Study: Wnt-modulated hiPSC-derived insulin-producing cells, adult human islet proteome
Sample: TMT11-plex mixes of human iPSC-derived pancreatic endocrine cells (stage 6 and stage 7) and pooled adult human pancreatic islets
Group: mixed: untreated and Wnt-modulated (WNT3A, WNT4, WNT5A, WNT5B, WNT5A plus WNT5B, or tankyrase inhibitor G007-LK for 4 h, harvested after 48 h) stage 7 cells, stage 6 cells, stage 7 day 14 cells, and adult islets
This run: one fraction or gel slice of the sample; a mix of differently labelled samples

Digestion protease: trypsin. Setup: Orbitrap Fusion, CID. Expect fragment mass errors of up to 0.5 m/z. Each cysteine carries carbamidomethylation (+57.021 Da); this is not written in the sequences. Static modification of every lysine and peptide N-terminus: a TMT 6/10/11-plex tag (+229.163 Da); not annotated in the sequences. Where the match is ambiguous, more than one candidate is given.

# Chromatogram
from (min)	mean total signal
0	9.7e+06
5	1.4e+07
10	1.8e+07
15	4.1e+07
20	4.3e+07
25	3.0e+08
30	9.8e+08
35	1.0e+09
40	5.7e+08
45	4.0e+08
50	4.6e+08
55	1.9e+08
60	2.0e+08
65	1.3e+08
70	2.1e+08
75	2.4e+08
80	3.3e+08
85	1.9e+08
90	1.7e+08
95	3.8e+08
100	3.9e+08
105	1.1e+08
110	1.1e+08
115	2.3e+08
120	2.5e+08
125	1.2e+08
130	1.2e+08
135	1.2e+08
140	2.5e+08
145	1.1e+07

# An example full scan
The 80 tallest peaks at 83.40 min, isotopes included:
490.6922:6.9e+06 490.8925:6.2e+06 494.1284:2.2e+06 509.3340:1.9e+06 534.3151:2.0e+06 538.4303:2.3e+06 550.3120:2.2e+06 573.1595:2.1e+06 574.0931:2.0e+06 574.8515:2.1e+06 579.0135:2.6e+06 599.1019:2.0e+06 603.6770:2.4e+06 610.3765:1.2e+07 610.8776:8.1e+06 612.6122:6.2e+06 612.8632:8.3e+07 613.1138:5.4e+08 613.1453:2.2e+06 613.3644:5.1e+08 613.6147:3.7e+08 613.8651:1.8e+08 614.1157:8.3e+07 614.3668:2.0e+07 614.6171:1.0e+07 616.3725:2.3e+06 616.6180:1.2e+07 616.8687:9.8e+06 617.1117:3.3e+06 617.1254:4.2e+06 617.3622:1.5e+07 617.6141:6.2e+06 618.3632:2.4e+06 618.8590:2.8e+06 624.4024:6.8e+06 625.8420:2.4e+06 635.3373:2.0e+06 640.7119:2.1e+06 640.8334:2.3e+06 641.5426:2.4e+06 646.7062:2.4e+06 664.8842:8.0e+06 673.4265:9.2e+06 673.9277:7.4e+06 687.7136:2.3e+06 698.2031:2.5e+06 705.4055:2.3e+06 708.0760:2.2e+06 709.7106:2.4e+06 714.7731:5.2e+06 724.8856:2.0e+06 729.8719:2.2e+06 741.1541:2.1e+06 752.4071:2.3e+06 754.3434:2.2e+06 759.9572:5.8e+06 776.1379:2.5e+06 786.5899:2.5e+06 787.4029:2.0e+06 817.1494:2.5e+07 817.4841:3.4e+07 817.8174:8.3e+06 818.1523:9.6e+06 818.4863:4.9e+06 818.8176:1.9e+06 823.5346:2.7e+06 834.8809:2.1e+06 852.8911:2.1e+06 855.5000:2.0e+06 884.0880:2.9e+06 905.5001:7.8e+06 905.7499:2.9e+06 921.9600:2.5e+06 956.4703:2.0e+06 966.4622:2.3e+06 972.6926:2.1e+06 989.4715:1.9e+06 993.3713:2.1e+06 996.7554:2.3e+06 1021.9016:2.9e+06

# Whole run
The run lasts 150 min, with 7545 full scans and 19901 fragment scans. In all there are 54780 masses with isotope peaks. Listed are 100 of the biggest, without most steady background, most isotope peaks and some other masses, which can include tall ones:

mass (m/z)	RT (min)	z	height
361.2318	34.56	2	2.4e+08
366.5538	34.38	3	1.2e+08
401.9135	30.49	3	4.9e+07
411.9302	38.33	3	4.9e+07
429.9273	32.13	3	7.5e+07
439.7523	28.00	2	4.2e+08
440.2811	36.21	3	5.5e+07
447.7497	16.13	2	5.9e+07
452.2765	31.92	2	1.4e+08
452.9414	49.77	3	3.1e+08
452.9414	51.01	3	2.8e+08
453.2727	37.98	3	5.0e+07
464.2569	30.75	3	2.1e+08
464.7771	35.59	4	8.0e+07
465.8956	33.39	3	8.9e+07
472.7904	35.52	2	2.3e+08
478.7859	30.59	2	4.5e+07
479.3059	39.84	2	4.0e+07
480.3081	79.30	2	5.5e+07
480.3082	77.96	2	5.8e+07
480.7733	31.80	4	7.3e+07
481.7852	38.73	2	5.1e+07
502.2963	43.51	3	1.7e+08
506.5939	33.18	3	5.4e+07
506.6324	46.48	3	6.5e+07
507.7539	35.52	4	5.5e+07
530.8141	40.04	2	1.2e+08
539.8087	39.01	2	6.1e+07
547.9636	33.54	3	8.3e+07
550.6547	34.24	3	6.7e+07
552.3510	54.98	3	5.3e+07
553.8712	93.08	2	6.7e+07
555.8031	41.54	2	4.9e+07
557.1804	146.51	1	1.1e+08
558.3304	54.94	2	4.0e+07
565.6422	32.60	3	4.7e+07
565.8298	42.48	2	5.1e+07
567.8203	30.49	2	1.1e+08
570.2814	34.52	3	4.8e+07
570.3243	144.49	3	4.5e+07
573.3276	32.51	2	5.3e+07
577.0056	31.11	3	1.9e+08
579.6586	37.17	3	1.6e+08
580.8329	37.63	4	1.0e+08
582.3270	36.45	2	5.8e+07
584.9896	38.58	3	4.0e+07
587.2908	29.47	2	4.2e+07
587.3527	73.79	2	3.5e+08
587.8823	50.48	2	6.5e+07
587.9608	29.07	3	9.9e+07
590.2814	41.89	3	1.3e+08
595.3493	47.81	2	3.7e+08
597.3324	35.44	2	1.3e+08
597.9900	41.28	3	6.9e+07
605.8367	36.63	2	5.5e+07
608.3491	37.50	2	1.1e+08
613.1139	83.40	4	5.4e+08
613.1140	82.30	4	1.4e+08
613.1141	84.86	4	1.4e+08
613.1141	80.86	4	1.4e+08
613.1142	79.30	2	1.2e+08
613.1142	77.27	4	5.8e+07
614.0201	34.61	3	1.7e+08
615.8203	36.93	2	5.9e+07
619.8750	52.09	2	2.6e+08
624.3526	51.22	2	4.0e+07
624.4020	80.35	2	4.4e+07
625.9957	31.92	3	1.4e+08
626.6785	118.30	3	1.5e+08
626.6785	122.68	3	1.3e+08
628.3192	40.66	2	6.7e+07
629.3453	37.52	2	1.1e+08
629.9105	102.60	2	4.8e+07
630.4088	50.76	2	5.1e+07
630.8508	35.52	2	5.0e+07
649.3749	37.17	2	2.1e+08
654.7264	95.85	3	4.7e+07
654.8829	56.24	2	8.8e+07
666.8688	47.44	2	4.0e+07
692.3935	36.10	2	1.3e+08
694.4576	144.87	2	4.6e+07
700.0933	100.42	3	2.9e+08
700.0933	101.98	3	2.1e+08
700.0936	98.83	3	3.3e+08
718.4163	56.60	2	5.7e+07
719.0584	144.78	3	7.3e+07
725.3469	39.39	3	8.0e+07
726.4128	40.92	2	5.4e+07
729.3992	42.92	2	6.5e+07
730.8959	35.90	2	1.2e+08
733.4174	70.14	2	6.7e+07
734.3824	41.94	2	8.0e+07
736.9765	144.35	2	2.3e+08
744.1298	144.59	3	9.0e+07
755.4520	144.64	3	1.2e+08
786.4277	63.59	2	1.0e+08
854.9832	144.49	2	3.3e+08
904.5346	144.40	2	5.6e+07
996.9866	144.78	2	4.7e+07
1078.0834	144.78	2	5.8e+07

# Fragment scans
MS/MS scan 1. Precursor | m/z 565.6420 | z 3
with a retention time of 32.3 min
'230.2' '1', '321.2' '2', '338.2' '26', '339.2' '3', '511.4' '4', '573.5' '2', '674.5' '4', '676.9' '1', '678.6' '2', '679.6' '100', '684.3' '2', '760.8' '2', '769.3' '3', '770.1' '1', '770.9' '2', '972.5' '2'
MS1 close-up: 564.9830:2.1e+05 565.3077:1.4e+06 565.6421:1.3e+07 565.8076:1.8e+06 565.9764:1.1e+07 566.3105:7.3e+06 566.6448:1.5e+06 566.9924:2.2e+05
Proposed peptide: ISEDKNPDYR 0.99
Protein: Junction plakoglobin (JUP, P14923)
Peak annotations:
| m/z | ion |
|---|---|
| 679.6 | b8^2+ |
| 338.2 | y2 |
| 674.5 | b4 |
| 511.4 | y6^2+ |
| 573.5 | b6^2+ |

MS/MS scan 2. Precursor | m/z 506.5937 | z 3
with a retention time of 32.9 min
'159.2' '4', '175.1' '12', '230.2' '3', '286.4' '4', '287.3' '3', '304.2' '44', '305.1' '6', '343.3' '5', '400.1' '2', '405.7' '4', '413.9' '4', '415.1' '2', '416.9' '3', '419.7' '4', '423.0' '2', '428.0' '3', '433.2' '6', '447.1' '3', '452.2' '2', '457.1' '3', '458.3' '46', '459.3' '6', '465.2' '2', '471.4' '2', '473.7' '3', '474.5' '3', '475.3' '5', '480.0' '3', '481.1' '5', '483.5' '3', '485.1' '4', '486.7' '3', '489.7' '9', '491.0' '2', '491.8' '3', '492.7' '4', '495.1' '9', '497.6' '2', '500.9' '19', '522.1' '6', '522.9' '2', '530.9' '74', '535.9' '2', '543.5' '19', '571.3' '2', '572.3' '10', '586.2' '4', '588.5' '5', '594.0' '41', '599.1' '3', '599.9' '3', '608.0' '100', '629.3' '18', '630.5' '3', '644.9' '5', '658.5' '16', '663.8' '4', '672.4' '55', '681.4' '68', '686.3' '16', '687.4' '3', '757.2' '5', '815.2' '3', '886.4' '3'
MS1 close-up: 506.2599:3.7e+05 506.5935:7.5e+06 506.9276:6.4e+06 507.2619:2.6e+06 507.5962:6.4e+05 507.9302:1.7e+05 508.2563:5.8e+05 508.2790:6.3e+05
Proposed peptide: LDNNWGREER 0.99
Protein: Galectin-3 (LGALS3, P17931)
Peak annotations:
| m/z | ion |
|---|---|
| 608.0 | b8^2+ |
| 530.9 | y8^2+ |
| 672.4 | b9^2+ |
| 458.3 | b2 |
| 304.2 | y2 |
| 500.9 | parent-H2O^3+ |
| 543.5 | b7^2+ |
| 629.3 | y5-NH3 |
| 686.3 | b4 |
| 175.1 | y1 |
| 572.3 | b3 or y4-NH3 |
| 433.2 | y3 |
| 459.3 | b2 13C |
| 343.3 | b1 |
| 588.5 | y9^2+ |
| 159.2 | imm W |
| 687.4 | b4 13C |
| 416.9 | y6^2+ |
| 630.5 | y5-NH3 13C |
| 473.7 | y7^2+ |
| 571.3 | y4-H2O |

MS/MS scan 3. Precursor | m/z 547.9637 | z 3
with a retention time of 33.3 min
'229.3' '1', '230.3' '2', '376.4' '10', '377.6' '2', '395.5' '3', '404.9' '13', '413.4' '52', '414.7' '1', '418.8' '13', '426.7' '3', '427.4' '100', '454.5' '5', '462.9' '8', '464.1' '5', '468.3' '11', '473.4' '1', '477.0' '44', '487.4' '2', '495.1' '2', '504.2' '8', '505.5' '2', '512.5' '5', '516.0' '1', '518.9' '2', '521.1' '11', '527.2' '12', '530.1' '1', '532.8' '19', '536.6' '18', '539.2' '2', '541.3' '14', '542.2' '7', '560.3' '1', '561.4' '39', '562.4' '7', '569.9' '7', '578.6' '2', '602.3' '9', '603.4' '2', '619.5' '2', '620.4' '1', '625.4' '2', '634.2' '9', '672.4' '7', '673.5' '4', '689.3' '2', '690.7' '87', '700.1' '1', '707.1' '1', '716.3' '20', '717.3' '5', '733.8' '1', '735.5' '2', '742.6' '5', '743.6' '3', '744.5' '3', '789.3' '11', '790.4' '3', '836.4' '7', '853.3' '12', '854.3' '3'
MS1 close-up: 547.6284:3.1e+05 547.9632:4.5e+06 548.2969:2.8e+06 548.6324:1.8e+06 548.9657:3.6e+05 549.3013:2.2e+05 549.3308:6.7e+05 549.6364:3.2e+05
Proposed peptide: GWENHVEGQK 0.99
Protein: Cytoplasmic dynein 1 heavy chain 1 (DYNC1H1, Q14204)
Peak annotations:
| m/z | ion |
|---|---|
| 427.4 | b5^2+ |
| 690.7 | y4 |
| 477.0 | b6^2+ |
| 561.4 | y3 |
| 716.3 | b4 |
| 541.3 | b7^2+ |
| 853.3 | b5 |
| 789.3 | y5 |
| 521.1 | y7^2+ |
| 376.4 | y1 |
| 602.3 | b3 |
| 634.2 | b9^2+ |
| 504.2 | y2 |
| 562.4 | y3 13C |
| 672.4 | y4-H2O |
| 569.9 | b8^2+ |
| 717.3 | b4 13C |
| 790.4 | y5 13C |
| 854.3 | b5 13C |
| 377.6 | y1 13C |
| 603.4 | b3 13C |

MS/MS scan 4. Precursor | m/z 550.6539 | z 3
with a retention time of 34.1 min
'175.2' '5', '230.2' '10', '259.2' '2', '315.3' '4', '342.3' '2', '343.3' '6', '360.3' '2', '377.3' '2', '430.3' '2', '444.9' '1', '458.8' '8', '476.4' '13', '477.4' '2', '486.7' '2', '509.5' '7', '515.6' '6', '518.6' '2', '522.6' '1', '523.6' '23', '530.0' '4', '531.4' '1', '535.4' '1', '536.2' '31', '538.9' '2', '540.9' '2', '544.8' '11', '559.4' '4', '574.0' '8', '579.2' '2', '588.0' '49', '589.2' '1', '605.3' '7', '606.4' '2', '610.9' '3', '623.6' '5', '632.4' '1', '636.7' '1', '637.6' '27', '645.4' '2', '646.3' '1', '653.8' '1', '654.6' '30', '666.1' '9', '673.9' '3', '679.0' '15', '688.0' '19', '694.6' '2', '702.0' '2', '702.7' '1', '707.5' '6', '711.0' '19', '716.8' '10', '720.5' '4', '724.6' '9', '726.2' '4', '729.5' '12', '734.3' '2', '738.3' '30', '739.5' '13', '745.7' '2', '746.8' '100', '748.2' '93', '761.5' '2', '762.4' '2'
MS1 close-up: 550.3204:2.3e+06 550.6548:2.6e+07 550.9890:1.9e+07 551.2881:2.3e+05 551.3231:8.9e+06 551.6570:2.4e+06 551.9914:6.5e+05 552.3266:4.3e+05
Proposed peptide: ISEKEEVTTR 0.99
Protein: Lamin-B2 (LMNB2, Q03252)
Peak annotations:
| m/z | ion |
|---|---|
| 588.0 | b6^2+ |
| 654.6 | y9^2+ |
| 738.3 | b9^2+ |
| 637.6 | b7^2+ |
| 523.6 | b5^2+ |
| 688.0 | b8^2+ |
| 679.0 | b8-H2O^2+ |
| 476.4 | y4 |
| 729.5 | b9-H2O^2+ |
| 544.8 | parent-H2O^3+ |
| 458.8 | b4^2+ |
| 605.3 | y5 |
| 343.3 | b1 |
| 175.2 | y1 |
| 559.4 | b3 |
| 315.3 | a1 |
| 610.9 | y8^2+ |
| 734.3 | y6 |
| 259.2 | y2-NH3 |
| 430.3 | b2 |
| 477.4 | y4 13C |
| 606.4 | y5 13C |

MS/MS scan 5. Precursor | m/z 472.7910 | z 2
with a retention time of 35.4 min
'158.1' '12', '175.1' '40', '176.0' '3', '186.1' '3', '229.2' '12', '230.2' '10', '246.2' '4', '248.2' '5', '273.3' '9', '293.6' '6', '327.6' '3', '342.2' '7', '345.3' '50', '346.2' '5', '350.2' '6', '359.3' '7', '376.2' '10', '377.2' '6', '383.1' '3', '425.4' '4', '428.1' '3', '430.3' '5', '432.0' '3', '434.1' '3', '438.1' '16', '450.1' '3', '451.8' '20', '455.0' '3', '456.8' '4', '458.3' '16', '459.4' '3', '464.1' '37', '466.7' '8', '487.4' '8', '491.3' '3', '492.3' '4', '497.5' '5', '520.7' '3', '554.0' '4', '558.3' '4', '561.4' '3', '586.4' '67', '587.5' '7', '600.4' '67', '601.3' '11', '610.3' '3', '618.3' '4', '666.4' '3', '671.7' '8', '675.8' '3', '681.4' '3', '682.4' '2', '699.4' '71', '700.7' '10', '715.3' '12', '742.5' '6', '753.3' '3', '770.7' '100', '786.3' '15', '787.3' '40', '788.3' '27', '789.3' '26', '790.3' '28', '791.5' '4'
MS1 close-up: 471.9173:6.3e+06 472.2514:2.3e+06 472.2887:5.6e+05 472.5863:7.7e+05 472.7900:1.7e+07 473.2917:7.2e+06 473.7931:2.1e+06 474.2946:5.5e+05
Proposed peptide: DIGAIAR 0.90; else DLGALAR 0.10
I/L variants: identical fragment masses.
Protein: Dihydropyrimidinase-related protein 5 (DPYSL5, Q9BPU6) (or a close relative)
Peak annotations, assuming the first:
| m/z | ion |
|---|---|
| 770.7 | b6 |
| 699.4 | b5 |
| 586.4 | b4 |
| 600.4 | y6 |
| 345.3 | b1 |
| 175.1 | y1 |
| 464.1 | parent-H2O^2+ |
| 458.3 | b2 |
| 158.1 | y1-NH3 |
| 229.2 | y2-NH3 |
| 601.3 | y6 13C |
| 342.2 | y3-NH3 |
| 587.5 | b4 13C |
| 359.3 | y3 |
| 742.5 | a6 |
| 246.2 | y2 |
| 558.3 | a4 |
| 459.4 | b2 13C |
| 681.4 | b5-H2O |

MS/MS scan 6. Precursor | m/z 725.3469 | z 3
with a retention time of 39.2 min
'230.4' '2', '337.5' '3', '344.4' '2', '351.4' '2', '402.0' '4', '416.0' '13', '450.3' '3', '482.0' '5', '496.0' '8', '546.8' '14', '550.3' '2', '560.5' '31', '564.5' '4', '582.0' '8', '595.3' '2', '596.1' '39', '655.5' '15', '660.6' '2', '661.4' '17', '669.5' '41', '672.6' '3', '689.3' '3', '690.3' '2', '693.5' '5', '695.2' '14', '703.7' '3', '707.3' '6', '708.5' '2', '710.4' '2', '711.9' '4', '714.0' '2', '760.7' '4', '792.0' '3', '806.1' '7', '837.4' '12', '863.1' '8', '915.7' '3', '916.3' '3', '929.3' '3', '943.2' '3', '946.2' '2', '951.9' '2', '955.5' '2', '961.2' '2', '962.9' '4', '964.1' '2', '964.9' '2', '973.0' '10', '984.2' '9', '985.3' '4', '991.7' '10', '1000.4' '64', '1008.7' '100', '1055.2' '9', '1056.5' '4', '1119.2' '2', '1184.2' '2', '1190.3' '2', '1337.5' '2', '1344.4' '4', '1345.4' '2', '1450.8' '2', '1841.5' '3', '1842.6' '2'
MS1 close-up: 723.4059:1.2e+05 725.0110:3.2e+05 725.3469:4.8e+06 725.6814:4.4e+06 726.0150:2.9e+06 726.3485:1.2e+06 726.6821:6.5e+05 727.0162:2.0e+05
Proposed peptide: NKECEAFICNCDR 0.99
Protein: Phospholipase A2 (PLA2G1B, P04054)
Peak annotations:
| m/z | ion |
|---|---|
| 1000.4 | b12^2+ |
| 669.5 | b7^2+ |
| 596.1 | b6^2+ |
| 560.5 | b5^2+ |
| 416.0 | b3^2+ |
| 837.4 | y6 |
| 991.7 | b12-H2O^2+ |
| 984.2 | y7 |
| 1055.2 | y8 |
| 863.1 | b10^2+ |
| 496.0 | b4^2+ |
| 806.1 | b9^2+ |
| 707.3 | y5-NH3 |
| 985.3 | y7 13C |
| 1344.4 | y10 |
| 450.3 | y3 |
| 943.2 | b11^2+ |
| 351.4 | b2^2+ |
| 1450.8 | b8 |
| 1337.5 | b7 |
| 1345.4 | y10 13C |

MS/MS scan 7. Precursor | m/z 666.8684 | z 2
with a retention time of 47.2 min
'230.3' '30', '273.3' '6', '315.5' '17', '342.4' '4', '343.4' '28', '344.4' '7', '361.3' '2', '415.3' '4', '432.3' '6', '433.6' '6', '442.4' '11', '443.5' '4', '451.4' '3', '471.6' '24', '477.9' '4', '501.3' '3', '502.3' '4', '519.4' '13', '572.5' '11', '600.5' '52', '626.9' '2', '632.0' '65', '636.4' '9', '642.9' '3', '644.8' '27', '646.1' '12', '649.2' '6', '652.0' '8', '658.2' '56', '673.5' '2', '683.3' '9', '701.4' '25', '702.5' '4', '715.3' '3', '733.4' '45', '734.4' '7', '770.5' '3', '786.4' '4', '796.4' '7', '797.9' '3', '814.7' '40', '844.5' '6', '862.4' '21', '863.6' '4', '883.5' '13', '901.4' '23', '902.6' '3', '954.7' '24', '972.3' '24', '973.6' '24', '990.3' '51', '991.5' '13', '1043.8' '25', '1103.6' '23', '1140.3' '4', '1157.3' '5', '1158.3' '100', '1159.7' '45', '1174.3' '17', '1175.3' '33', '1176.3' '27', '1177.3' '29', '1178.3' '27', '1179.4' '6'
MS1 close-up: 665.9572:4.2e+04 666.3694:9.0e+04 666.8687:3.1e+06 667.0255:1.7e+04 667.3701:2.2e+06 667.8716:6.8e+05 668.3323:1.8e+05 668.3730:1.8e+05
Proposed peptide: LQETLSAADR 0.99
Protein: DNA-dependent protein kinase catalytic subunit (PRKDC, P78527)
Peak annotations:
| m/z | ion |
|---|---|
| 632.0 | y6 |
| 658.2 | parent-H2O^2+ |
| 600.5 | b3 |
| 990.3 | y9 |
| 733.4 | y7 |
| 343.4 | b1 |
| 1043.8 | b8 |
| 701.4 | b4 |
| 901.4 | b6 |
| 862.4 | y8 |
| 519.4 | y5 |
| 883.5 | b6-H2O |
| 991.5 | y9 13C |
| 572.5 | a3 |
| 683.3 | b4-H2O |
| 796.4 | b5-H2O |
| 734.4 | y7 13C |
| 844.5 | y8-H2O |
| 432.3 | y4 |
| 702.5 | b4 13C |
| 786.4 | a5 |
| 502.3 | y5-NH3 |
| 415.3 | y4-NH3 |
| 715.3 | y7-H2O |
| 501.3 | y5-H2O |
| 673.5 | a4 |
| 361.3 | y3 |

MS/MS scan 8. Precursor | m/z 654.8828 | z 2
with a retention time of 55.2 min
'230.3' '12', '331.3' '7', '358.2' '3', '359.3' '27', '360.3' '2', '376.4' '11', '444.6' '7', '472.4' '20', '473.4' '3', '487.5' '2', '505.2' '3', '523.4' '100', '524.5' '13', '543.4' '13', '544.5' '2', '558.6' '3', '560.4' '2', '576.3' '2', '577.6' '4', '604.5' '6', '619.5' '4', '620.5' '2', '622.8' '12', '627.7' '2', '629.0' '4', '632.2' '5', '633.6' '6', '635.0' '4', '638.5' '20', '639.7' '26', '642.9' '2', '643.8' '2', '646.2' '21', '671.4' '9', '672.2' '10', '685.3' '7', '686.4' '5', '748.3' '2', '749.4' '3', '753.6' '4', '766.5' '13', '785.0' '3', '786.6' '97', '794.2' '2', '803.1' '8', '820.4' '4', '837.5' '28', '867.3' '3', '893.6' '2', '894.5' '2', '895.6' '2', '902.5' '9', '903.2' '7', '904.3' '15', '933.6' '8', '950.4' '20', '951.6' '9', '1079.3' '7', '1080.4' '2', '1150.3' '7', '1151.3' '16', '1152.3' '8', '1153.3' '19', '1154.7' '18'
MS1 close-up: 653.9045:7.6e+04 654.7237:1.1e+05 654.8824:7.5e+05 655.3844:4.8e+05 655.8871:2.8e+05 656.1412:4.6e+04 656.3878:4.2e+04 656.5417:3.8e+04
Proposed peptide: EIAQDFK 0.99
Protein: Histone H3.1 (H3C1, P68431) (or a close relative)
Peak annotations:
| m/z | ion |
|---|---|
| 523.4 | y2 |
| 786.6 | b5 |
| 837.5 | y5 |
| 359.3 | b1 |
| 646.2 | parent-H2O^2+ |
| 472.4 | b2 |
| 638.5 | y3 |
| 524.5 | y2 13C |
| 766.5 | y4 |
| 543.4 | b3 |
| 376.4 | y1 |
| 671.4 | b4 |
| 933.6 | b6 |
| 331.3 | a1 |
| 749.4 | y4-NH3 |
| 473.4 | b2 13C |
| 544.5 | b3 13C |
| 360.3 | b1 13C |

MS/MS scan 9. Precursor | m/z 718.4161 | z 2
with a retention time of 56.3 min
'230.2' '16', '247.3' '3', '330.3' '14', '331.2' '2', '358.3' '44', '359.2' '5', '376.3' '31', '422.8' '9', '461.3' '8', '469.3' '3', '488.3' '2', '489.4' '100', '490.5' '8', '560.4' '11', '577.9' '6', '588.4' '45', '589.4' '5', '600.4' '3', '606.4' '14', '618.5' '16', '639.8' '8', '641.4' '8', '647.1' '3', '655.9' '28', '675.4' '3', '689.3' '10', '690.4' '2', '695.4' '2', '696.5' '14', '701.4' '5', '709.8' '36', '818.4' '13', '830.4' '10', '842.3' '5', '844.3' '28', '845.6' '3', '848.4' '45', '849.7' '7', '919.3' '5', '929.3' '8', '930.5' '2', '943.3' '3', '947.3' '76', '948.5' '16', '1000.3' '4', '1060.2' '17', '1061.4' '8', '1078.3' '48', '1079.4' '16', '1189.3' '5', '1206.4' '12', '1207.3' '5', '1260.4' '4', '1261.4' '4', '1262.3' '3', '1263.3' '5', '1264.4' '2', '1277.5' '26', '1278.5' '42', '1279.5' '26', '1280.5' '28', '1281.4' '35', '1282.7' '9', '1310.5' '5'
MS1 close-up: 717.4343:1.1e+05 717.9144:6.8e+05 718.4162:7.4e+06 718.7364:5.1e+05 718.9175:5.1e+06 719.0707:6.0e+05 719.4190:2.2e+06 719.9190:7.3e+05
Proposed peptide: QMVETELK 0.95
Protein: 14-3-3 protein epsilon (YWHAE, P62258)
Peak annotations:
| m/z | ion |
|---|---|
| 489.4 | y2 |
| 947.3 | b6 or y6 |
| 1078.3 | y7 |
| 588.4 | b3 |
| 848.4 | y5 |
| 358.3 | b1 |
| 709.8 | parent-H2O^2+ |
| 376.3 | y1 |
| 1079.4 | y7 13C |
| 618.5 | y3 |
| 330.3 | a1 |
| 818.4 | b5 |
| 560.4 | a3 |
| 830.4 | y5-H2O |
| 689.3 | a4 |
| 490.5 | y2 13C |
| 461.3 | a2 |
| 701.4 | y4-H2O |
| 589.4 | b3 13C |
| 600.4 | y3-H2O |

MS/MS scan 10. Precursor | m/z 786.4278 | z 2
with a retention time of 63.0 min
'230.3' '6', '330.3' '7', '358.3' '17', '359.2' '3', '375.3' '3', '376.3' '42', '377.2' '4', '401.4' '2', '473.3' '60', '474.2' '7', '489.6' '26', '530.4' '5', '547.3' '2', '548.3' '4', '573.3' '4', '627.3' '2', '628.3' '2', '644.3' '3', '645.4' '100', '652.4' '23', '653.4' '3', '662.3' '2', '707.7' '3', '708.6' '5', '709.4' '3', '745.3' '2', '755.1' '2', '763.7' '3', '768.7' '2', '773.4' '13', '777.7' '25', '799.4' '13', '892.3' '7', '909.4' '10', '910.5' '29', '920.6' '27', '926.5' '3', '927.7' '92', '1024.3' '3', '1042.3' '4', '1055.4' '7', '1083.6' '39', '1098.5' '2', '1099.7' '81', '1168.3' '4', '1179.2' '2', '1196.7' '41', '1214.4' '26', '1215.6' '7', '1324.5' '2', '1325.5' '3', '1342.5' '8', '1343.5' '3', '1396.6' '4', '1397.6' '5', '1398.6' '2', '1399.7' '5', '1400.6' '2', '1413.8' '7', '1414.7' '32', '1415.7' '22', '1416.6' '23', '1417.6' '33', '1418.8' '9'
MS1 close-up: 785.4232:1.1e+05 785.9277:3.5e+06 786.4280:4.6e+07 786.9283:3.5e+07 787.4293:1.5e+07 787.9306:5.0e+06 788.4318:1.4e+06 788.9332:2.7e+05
Proposed peptide: QDGDQFYIK 0.99
Protein: Cellular retinoic acid-binding protein 1 (CRABP1, P29762)
Peak annotations:
| m/z | ion |
|---|---|
| 645.4 | b4 |
| 927.7 | y5 |
| 1099.7 | y7 |
| 473.3 | b2 |
| 376.3 | y1 |
| 1196.7 | b8 |
| 1083.6 | b7 |
| 910.5 | y5-NH3 |
| 920.6 | b6 |
| 1214.4 | y8 |
| 489.6 | y2 |
| 777.7 | parent-H2O^2+ |
| 652.4 | y3 |
| 358.3 | b1 |
| 773.4 | b5 |
| 799.4 | y4 |
| 1215.6 | y8 13C |
| 474.2 | b2 13C |
| 330.3 | a1 |
| 530.4 | b3 |
| 377.2 | y1 13C |
| 653.4 | y3 13C |
| 628.3 | b4-NH3 |
| 627.3 | b4-H2O |

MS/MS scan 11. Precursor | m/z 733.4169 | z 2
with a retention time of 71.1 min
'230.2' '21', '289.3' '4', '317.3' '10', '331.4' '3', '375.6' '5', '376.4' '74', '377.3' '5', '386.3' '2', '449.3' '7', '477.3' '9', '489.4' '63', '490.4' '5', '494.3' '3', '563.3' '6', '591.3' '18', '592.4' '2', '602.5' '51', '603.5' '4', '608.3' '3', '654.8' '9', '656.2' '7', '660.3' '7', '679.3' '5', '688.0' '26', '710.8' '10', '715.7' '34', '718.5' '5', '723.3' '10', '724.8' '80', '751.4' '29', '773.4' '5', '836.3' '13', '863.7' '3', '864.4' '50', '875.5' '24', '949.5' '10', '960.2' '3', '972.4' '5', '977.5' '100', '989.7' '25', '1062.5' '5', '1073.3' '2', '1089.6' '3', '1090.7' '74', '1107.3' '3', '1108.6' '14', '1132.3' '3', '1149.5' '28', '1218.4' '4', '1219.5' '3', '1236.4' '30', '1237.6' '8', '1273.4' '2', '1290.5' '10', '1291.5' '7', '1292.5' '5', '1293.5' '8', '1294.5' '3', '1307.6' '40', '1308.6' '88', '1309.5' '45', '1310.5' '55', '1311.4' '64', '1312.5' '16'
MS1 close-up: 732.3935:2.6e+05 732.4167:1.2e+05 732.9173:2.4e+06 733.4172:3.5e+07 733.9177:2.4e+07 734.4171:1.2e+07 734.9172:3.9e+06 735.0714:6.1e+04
Proposed peptide: SCNCLLLK 0.99
Protein: Alpha-enolase (ENO1, P06733)
Peak annotations:
| m/z | ion |
|---|---|
| 977.5 | b6 |
| 724.8 | parent-H2O^2+ |
| 1090.7 | b7 |
| 376.4 | y1 |
| 489.4 | y2 |
| 602.5 | y3 |
| 864.4 | b5 |
| 715.7 | y4 |
| 751.4 | b4 |
| 1149.5 | y7 |
| 989.7 | y6 |
| 875.5 | y5 |
| 591.3 | b3 |
| 317.3 | b1 |
| 723.3 | a4 |
| 949.5 | a6 |
| 477.3 | b2 |
| 449.3 | a2 |
| 563.3 | a3 |
| 377.3 | y1 13C |
| 490.4 | y2 13C |
| 603.5 | y3 13C |
| 289.3 | a1 |
| 592.4 | b3 13C |

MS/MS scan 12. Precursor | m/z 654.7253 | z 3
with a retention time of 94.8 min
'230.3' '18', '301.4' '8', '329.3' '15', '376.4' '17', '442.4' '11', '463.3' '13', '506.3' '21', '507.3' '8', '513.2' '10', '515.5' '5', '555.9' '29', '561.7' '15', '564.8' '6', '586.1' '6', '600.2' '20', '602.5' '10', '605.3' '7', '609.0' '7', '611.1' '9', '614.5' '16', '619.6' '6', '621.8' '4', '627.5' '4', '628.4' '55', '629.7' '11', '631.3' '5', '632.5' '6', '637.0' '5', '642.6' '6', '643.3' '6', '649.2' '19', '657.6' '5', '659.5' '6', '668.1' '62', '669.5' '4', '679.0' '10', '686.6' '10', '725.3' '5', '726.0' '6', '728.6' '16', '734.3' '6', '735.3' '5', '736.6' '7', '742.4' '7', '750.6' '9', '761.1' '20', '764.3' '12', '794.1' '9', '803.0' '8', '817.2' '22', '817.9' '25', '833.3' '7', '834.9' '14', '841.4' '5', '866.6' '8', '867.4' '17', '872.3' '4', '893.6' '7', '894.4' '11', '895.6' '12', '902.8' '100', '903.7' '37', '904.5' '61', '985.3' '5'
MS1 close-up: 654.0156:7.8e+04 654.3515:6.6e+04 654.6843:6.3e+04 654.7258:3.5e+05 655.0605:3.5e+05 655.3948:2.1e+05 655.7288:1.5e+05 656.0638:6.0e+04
Proposed peptide: VIADNVKDWSK 0.99
Protein: Triosephosphate isomerase (TPI1, P60174)
Peak annotations:
| m/z | ion |
|---|---|
| 668.1 | y7^2+ |
| 628.4 | b4 |
| 817.9 | y10^2+ |
| 600.2 | b7^2+ |
| 761.1 | y9^2+ |
| 376.4 | y1 |
| 561.7 | y5^2+ |
| 329.3 | b1 |
| 463.3 | y2 |
| 764.3 | y4 |
| 442.4 | b2 |
| 611.1 | y6^2+ |
| 750.6 | b9^2+ |
| 794.1 | b10^2+ |
| 301.4 | a1 |
| 742.4 | b5 |
| 632.5 | y3-NH3 |
| 841.4 | b6 |
| 657.6 | b8^2+ |

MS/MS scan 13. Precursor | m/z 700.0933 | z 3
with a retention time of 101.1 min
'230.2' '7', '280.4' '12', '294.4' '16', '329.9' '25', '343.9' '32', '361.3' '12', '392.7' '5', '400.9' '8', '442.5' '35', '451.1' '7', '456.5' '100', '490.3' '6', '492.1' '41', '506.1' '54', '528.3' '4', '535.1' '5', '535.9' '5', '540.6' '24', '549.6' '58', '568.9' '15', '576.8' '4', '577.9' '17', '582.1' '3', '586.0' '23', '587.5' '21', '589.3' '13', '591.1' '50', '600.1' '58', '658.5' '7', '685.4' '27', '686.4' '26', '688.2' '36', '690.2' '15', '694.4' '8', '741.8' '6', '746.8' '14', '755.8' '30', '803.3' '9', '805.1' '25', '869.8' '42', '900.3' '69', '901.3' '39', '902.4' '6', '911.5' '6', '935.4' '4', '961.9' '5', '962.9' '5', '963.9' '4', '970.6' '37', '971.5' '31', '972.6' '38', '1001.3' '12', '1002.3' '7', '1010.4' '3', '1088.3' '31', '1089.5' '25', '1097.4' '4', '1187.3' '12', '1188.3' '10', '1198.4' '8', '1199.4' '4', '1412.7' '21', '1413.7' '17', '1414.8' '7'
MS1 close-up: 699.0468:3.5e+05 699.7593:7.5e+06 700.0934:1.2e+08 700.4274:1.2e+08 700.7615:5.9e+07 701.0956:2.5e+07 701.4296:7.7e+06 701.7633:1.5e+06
Proposed peptide: KVPQVSTPTLVEVSR 0.99
Protein: Albumin (ALB, P02769, Bos taurus), a common contaminant
Peak annotations:
| m/z | ion |
|---|---|
| 456.5 | b4^2+ |
| 900.3 | y8 |
| 549.6 | b6^2+ |
| 600.1 | b7^2+ |
| 506.1 | b5^2+ |
| 869.8 | b12^2+ |
| 901.3 | y8 13C |
| 343.9 | b2^2+ |
| 1088.3 | y10 |
| 755.8 | b10^2+ |
| 685.4 | y6-NH3 |
| 805.1 | b11^2+ |
| 587.5 | b1 |
| 1412.7 | y13 |
| 1413.7 | y13 13C |
| 294.4 | b1^2+ |
| 690.2 | b9-NH3^2+ or b9-H2O^2+ |
| 746.8 | b10-NH3^2+ or b10-H2O^2+ |
| 589.3 | y5 |
| 1001.3 | y9 |
| 1187.3 | y11 |
| 361.3 | y3 |
| 1188.3 | y11 13C |
| 803.3 | y7 |
| 1198.4 | b7 |
| 1002.3 | y9 13C |
| 451.1 | y8^2+ |
| 911.5 | b4 |
| 490.3 | y4 |
| 535.9 | y10-H2O^2+ |
| 1199.4 | b7 13C |
| 1010.4 | b5 |

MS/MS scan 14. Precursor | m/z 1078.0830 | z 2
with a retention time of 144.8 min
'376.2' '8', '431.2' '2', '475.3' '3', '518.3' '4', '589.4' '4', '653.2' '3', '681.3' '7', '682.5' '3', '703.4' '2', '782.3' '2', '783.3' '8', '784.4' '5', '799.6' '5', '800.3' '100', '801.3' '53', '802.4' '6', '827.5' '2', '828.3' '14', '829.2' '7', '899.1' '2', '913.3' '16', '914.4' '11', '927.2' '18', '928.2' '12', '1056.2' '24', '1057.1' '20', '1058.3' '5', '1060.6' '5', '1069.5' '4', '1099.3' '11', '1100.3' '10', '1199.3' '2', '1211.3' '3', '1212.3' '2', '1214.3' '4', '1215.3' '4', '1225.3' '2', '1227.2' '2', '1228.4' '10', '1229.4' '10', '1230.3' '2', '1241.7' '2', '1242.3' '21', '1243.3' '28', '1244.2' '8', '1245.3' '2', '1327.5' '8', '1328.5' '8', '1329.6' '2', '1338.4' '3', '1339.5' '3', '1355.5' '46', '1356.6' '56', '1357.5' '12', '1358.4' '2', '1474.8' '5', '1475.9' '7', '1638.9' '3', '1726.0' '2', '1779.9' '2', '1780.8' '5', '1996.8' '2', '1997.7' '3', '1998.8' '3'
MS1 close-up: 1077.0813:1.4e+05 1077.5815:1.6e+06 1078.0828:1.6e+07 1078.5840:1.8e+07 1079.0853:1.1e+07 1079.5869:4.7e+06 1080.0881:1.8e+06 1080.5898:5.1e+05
Proposed peptide: NSSYFVEWIPNNVK 0.99
Protein: Tubulin beta-2A chain (TUBB2A, Q13885) (or a close relative)
Peak annotations:
| m/z | ion |
|---|---|
| 800.3 | y5 |
| 801.3 | y5 13C |
| 1355.5 | b9 |
| 1056.2 | b7 |
| 1242.3 | b8 |
| 927.2 | b6 |
| 913.3 | y6 |
| 828.3 | b5 |
| 928.2 | b6 13C |
| 914.4 | y6 13C |
| 1099.3 | y7 |
| 1228.4 | y8 |
| 1229.4 | y8 13C |
| 783.3 | y5-NH3 |
| 376.2 | y1 |
| 681.3 | b4 |
| 829.2 | b5 13C |
| 1474.8 | y10 |
| 784.4 | y5-NH3 13C |
| 518.3 | b3 |
| 589.4 | y3 |
| 1214.3 | a8 |
| 1338.4 | b9-NH3 |
| 1339.5 | b9-NH3 13C |
| 475.3 | y2 |
| 653.2 | a4 |
| 682.5 | b4 13C |
| 431.2 | b2 |
| 899.1 | a6 |
| 1225.3 | b8-NH3 |
| 782.3 | y5-H2O |

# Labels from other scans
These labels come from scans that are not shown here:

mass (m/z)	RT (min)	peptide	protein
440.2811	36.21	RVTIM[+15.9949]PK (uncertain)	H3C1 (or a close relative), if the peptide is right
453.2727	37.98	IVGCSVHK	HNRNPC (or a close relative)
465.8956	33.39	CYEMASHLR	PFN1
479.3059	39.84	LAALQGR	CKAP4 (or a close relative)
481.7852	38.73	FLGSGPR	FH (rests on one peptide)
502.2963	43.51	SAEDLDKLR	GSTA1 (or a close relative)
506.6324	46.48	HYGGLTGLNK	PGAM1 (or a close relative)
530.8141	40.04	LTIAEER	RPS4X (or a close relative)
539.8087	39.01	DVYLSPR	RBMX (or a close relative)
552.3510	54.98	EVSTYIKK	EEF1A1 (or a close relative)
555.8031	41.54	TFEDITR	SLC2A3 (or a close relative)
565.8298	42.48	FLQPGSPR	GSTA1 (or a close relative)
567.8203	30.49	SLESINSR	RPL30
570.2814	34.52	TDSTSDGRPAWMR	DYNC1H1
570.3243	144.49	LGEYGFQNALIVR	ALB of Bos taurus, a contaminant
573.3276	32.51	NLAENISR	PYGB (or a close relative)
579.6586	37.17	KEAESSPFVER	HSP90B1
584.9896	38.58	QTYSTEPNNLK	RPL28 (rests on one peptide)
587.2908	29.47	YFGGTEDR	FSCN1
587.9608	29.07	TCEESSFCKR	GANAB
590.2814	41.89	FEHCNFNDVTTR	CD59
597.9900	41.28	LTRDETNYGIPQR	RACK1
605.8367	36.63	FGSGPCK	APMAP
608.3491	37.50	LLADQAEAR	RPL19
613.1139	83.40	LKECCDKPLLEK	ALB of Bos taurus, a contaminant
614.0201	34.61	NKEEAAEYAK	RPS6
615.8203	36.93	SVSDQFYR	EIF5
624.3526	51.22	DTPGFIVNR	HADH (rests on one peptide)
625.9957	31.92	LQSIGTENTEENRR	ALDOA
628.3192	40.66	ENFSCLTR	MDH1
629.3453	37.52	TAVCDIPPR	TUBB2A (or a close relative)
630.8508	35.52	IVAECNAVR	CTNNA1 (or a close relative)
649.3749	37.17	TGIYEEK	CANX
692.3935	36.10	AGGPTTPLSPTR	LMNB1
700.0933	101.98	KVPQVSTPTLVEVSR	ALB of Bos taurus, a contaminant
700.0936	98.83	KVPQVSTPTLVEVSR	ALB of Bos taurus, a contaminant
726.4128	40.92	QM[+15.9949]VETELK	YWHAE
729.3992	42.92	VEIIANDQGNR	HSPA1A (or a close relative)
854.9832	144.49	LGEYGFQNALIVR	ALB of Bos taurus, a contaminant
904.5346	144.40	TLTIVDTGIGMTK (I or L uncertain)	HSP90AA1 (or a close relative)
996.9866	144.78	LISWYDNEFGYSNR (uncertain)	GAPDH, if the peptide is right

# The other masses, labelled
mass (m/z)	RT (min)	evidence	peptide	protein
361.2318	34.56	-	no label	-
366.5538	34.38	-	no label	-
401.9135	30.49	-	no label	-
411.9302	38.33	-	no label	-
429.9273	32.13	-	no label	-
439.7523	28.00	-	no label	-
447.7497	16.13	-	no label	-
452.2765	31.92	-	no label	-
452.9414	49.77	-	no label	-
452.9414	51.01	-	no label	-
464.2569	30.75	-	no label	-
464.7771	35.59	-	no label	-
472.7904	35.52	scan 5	DIGAIAR	DPYSL5 (or a close relative)
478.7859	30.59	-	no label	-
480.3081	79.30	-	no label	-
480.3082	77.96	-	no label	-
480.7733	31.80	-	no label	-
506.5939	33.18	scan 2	LDNNWGREER	LGALS3
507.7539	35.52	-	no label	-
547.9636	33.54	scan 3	GWENHVEGQK	DYNC1H1
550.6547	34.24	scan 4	ISEKEEVTTR	LMNB2
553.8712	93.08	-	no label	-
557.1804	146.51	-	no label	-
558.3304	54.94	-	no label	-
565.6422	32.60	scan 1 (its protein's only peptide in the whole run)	ISEDKNPDYR	JUP (rests on one peptide)
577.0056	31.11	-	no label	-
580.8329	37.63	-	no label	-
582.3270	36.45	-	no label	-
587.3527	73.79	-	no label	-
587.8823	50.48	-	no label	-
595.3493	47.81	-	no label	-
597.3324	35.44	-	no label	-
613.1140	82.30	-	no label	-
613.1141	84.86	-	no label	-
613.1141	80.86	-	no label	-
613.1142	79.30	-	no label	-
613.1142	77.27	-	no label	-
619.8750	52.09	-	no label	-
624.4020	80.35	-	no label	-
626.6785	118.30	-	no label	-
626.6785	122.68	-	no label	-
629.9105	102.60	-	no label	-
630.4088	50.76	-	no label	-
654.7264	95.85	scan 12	VIADNVKDWSK	TPI1
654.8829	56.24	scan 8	EIAQDFK	H3C1 (or a close relative)
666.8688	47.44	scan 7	LQETLSAADR	PRKDC
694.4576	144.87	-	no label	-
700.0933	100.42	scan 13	KVPQVSTPTLVEVSR	ALB of Bos taurus, a contaminant
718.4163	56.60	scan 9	QMVETELK	YWHAE
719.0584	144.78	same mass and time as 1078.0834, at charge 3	NSSYFVEWIPNNVK	TUBB2A (or a close relative)
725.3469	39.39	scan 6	NKECEAFICNCDR	PLA2G1B
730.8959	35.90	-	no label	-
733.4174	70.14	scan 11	SCNCLLLK	ENO1
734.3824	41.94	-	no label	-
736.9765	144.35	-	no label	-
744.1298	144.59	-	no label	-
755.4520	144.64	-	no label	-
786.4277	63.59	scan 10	QDGDQFYIK	CRABP1
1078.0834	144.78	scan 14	NSSYFVEWIPNNVK	TUBB2A (or a close relative)

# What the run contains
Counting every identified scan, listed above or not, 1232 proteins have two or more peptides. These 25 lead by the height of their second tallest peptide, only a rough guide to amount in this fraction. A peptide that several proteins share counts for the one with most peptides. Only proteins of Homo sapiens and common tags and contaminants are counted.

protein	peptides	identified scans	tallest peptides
Albumin (ALB, P02769, Bos taurus), a common contaminant	21	78	5.4e+08 3.3e+08 3.3e+08
Heat shock 70 kDa protein 1A (HSPA1A, P0DMV8)	8	8	1.0e+08 6.5e+07 2.5e+07
Calnexin (CANX, P27824)	3	4	2.1e+08 6.2e+07 4.0e+05
Tubulin beta-2A chain (TUBB2A, Q13885) (or a close relative)	7	9	1.1e+08 5.8e+07 1.3e+07
Cellular retinoic acid-binding protein 1 (CRABP1, P29762)	4	20	1.0e+08 5.5e+07 1.3e+06
Histone H3.1 (H3C1, P68431) (or a close relative)	3	5	8.8e+07 5.5e+07 1.1e+07
Glutathione S-transferase A1 (GSTA1, P08263) (or a close relative)	2	3	1.7e+08 5.1e+07
Cytoplasmic dynein 1 heavy chain 1 (DYNC1H1, Q14204)	27	35	8.3e+07 4.8e+07 3.1e+07
Glyceraldehyde-3-phosphate dehydrogenase (GAPDH, P04406)	6	7	6.0e+08 4.7e+07 7.7e+06
Lamin-B2 (LMNB2, Q03252)	6	6	6.7e+07 4.3e+07 6.4e+06
Lamin-B1 (LMNB1, P20700)	6	12	1.3e+08 3.3e+07 2.3e+07
Fatty acid synthase (FASN, P49327)	12	12	2.7e+07 2.7e+07 2.2e+07
Small ribosomal subunit protein uS4 (RPS9, P46781)	3	5	3.6e+07 2.7e+07 9600
Neutral alpha-glucosidase AB (GANAB, Q14697)	5	6	9.9e+07 2.6e+07 2.6e+07
Vimentin (VIM, P08670)	10	14	2.5e+07 2.4e+07 1.2e+07
DNA-dependent protein kinase catalytic subunit (PRKDC, P78527)	20	25	4.0e+07 2.3e+07 2.7e+06
Spectrin beta chain, non-erythrocytic 1 (SPTBN1, Q01082)	14	20	3.4e+07 2.1e+07 8.1e+06
Pyruvate kinase PKM (PKM, P14618)	8	15	2.7e+07 2.1e+07 1.5e+07
Transketolase (TKT, P29401)	7	10	3.5e+07 2.0e+07 5.0e+06
10 kDa heat shock protein, mitochondrial (HSPE1, P61604)	3	6	3.1e+07 1.9e+07 2.0e+06
Glucose-6-phosphate isomerase (GPI, P06744)	4	5	2.8e+07 1.9e+07 8.4e+05
Triosephosphate isomerase (TPI1, P60174)	2	4	4.7e+07 1.9e+07
Keratin, type I cytoskeletal 18 (KRT18, P05783)	5	24	2.3e+07 1.8e+07 3.4e+05
Prohibitin-2 (PHB2, Q99623)	5	9	1.9e+07 1.7e+07 1.1e+07
Peroxiredoxin-1 (PRDX1, Q06830)	2	4	2.4e+07 1.6e+07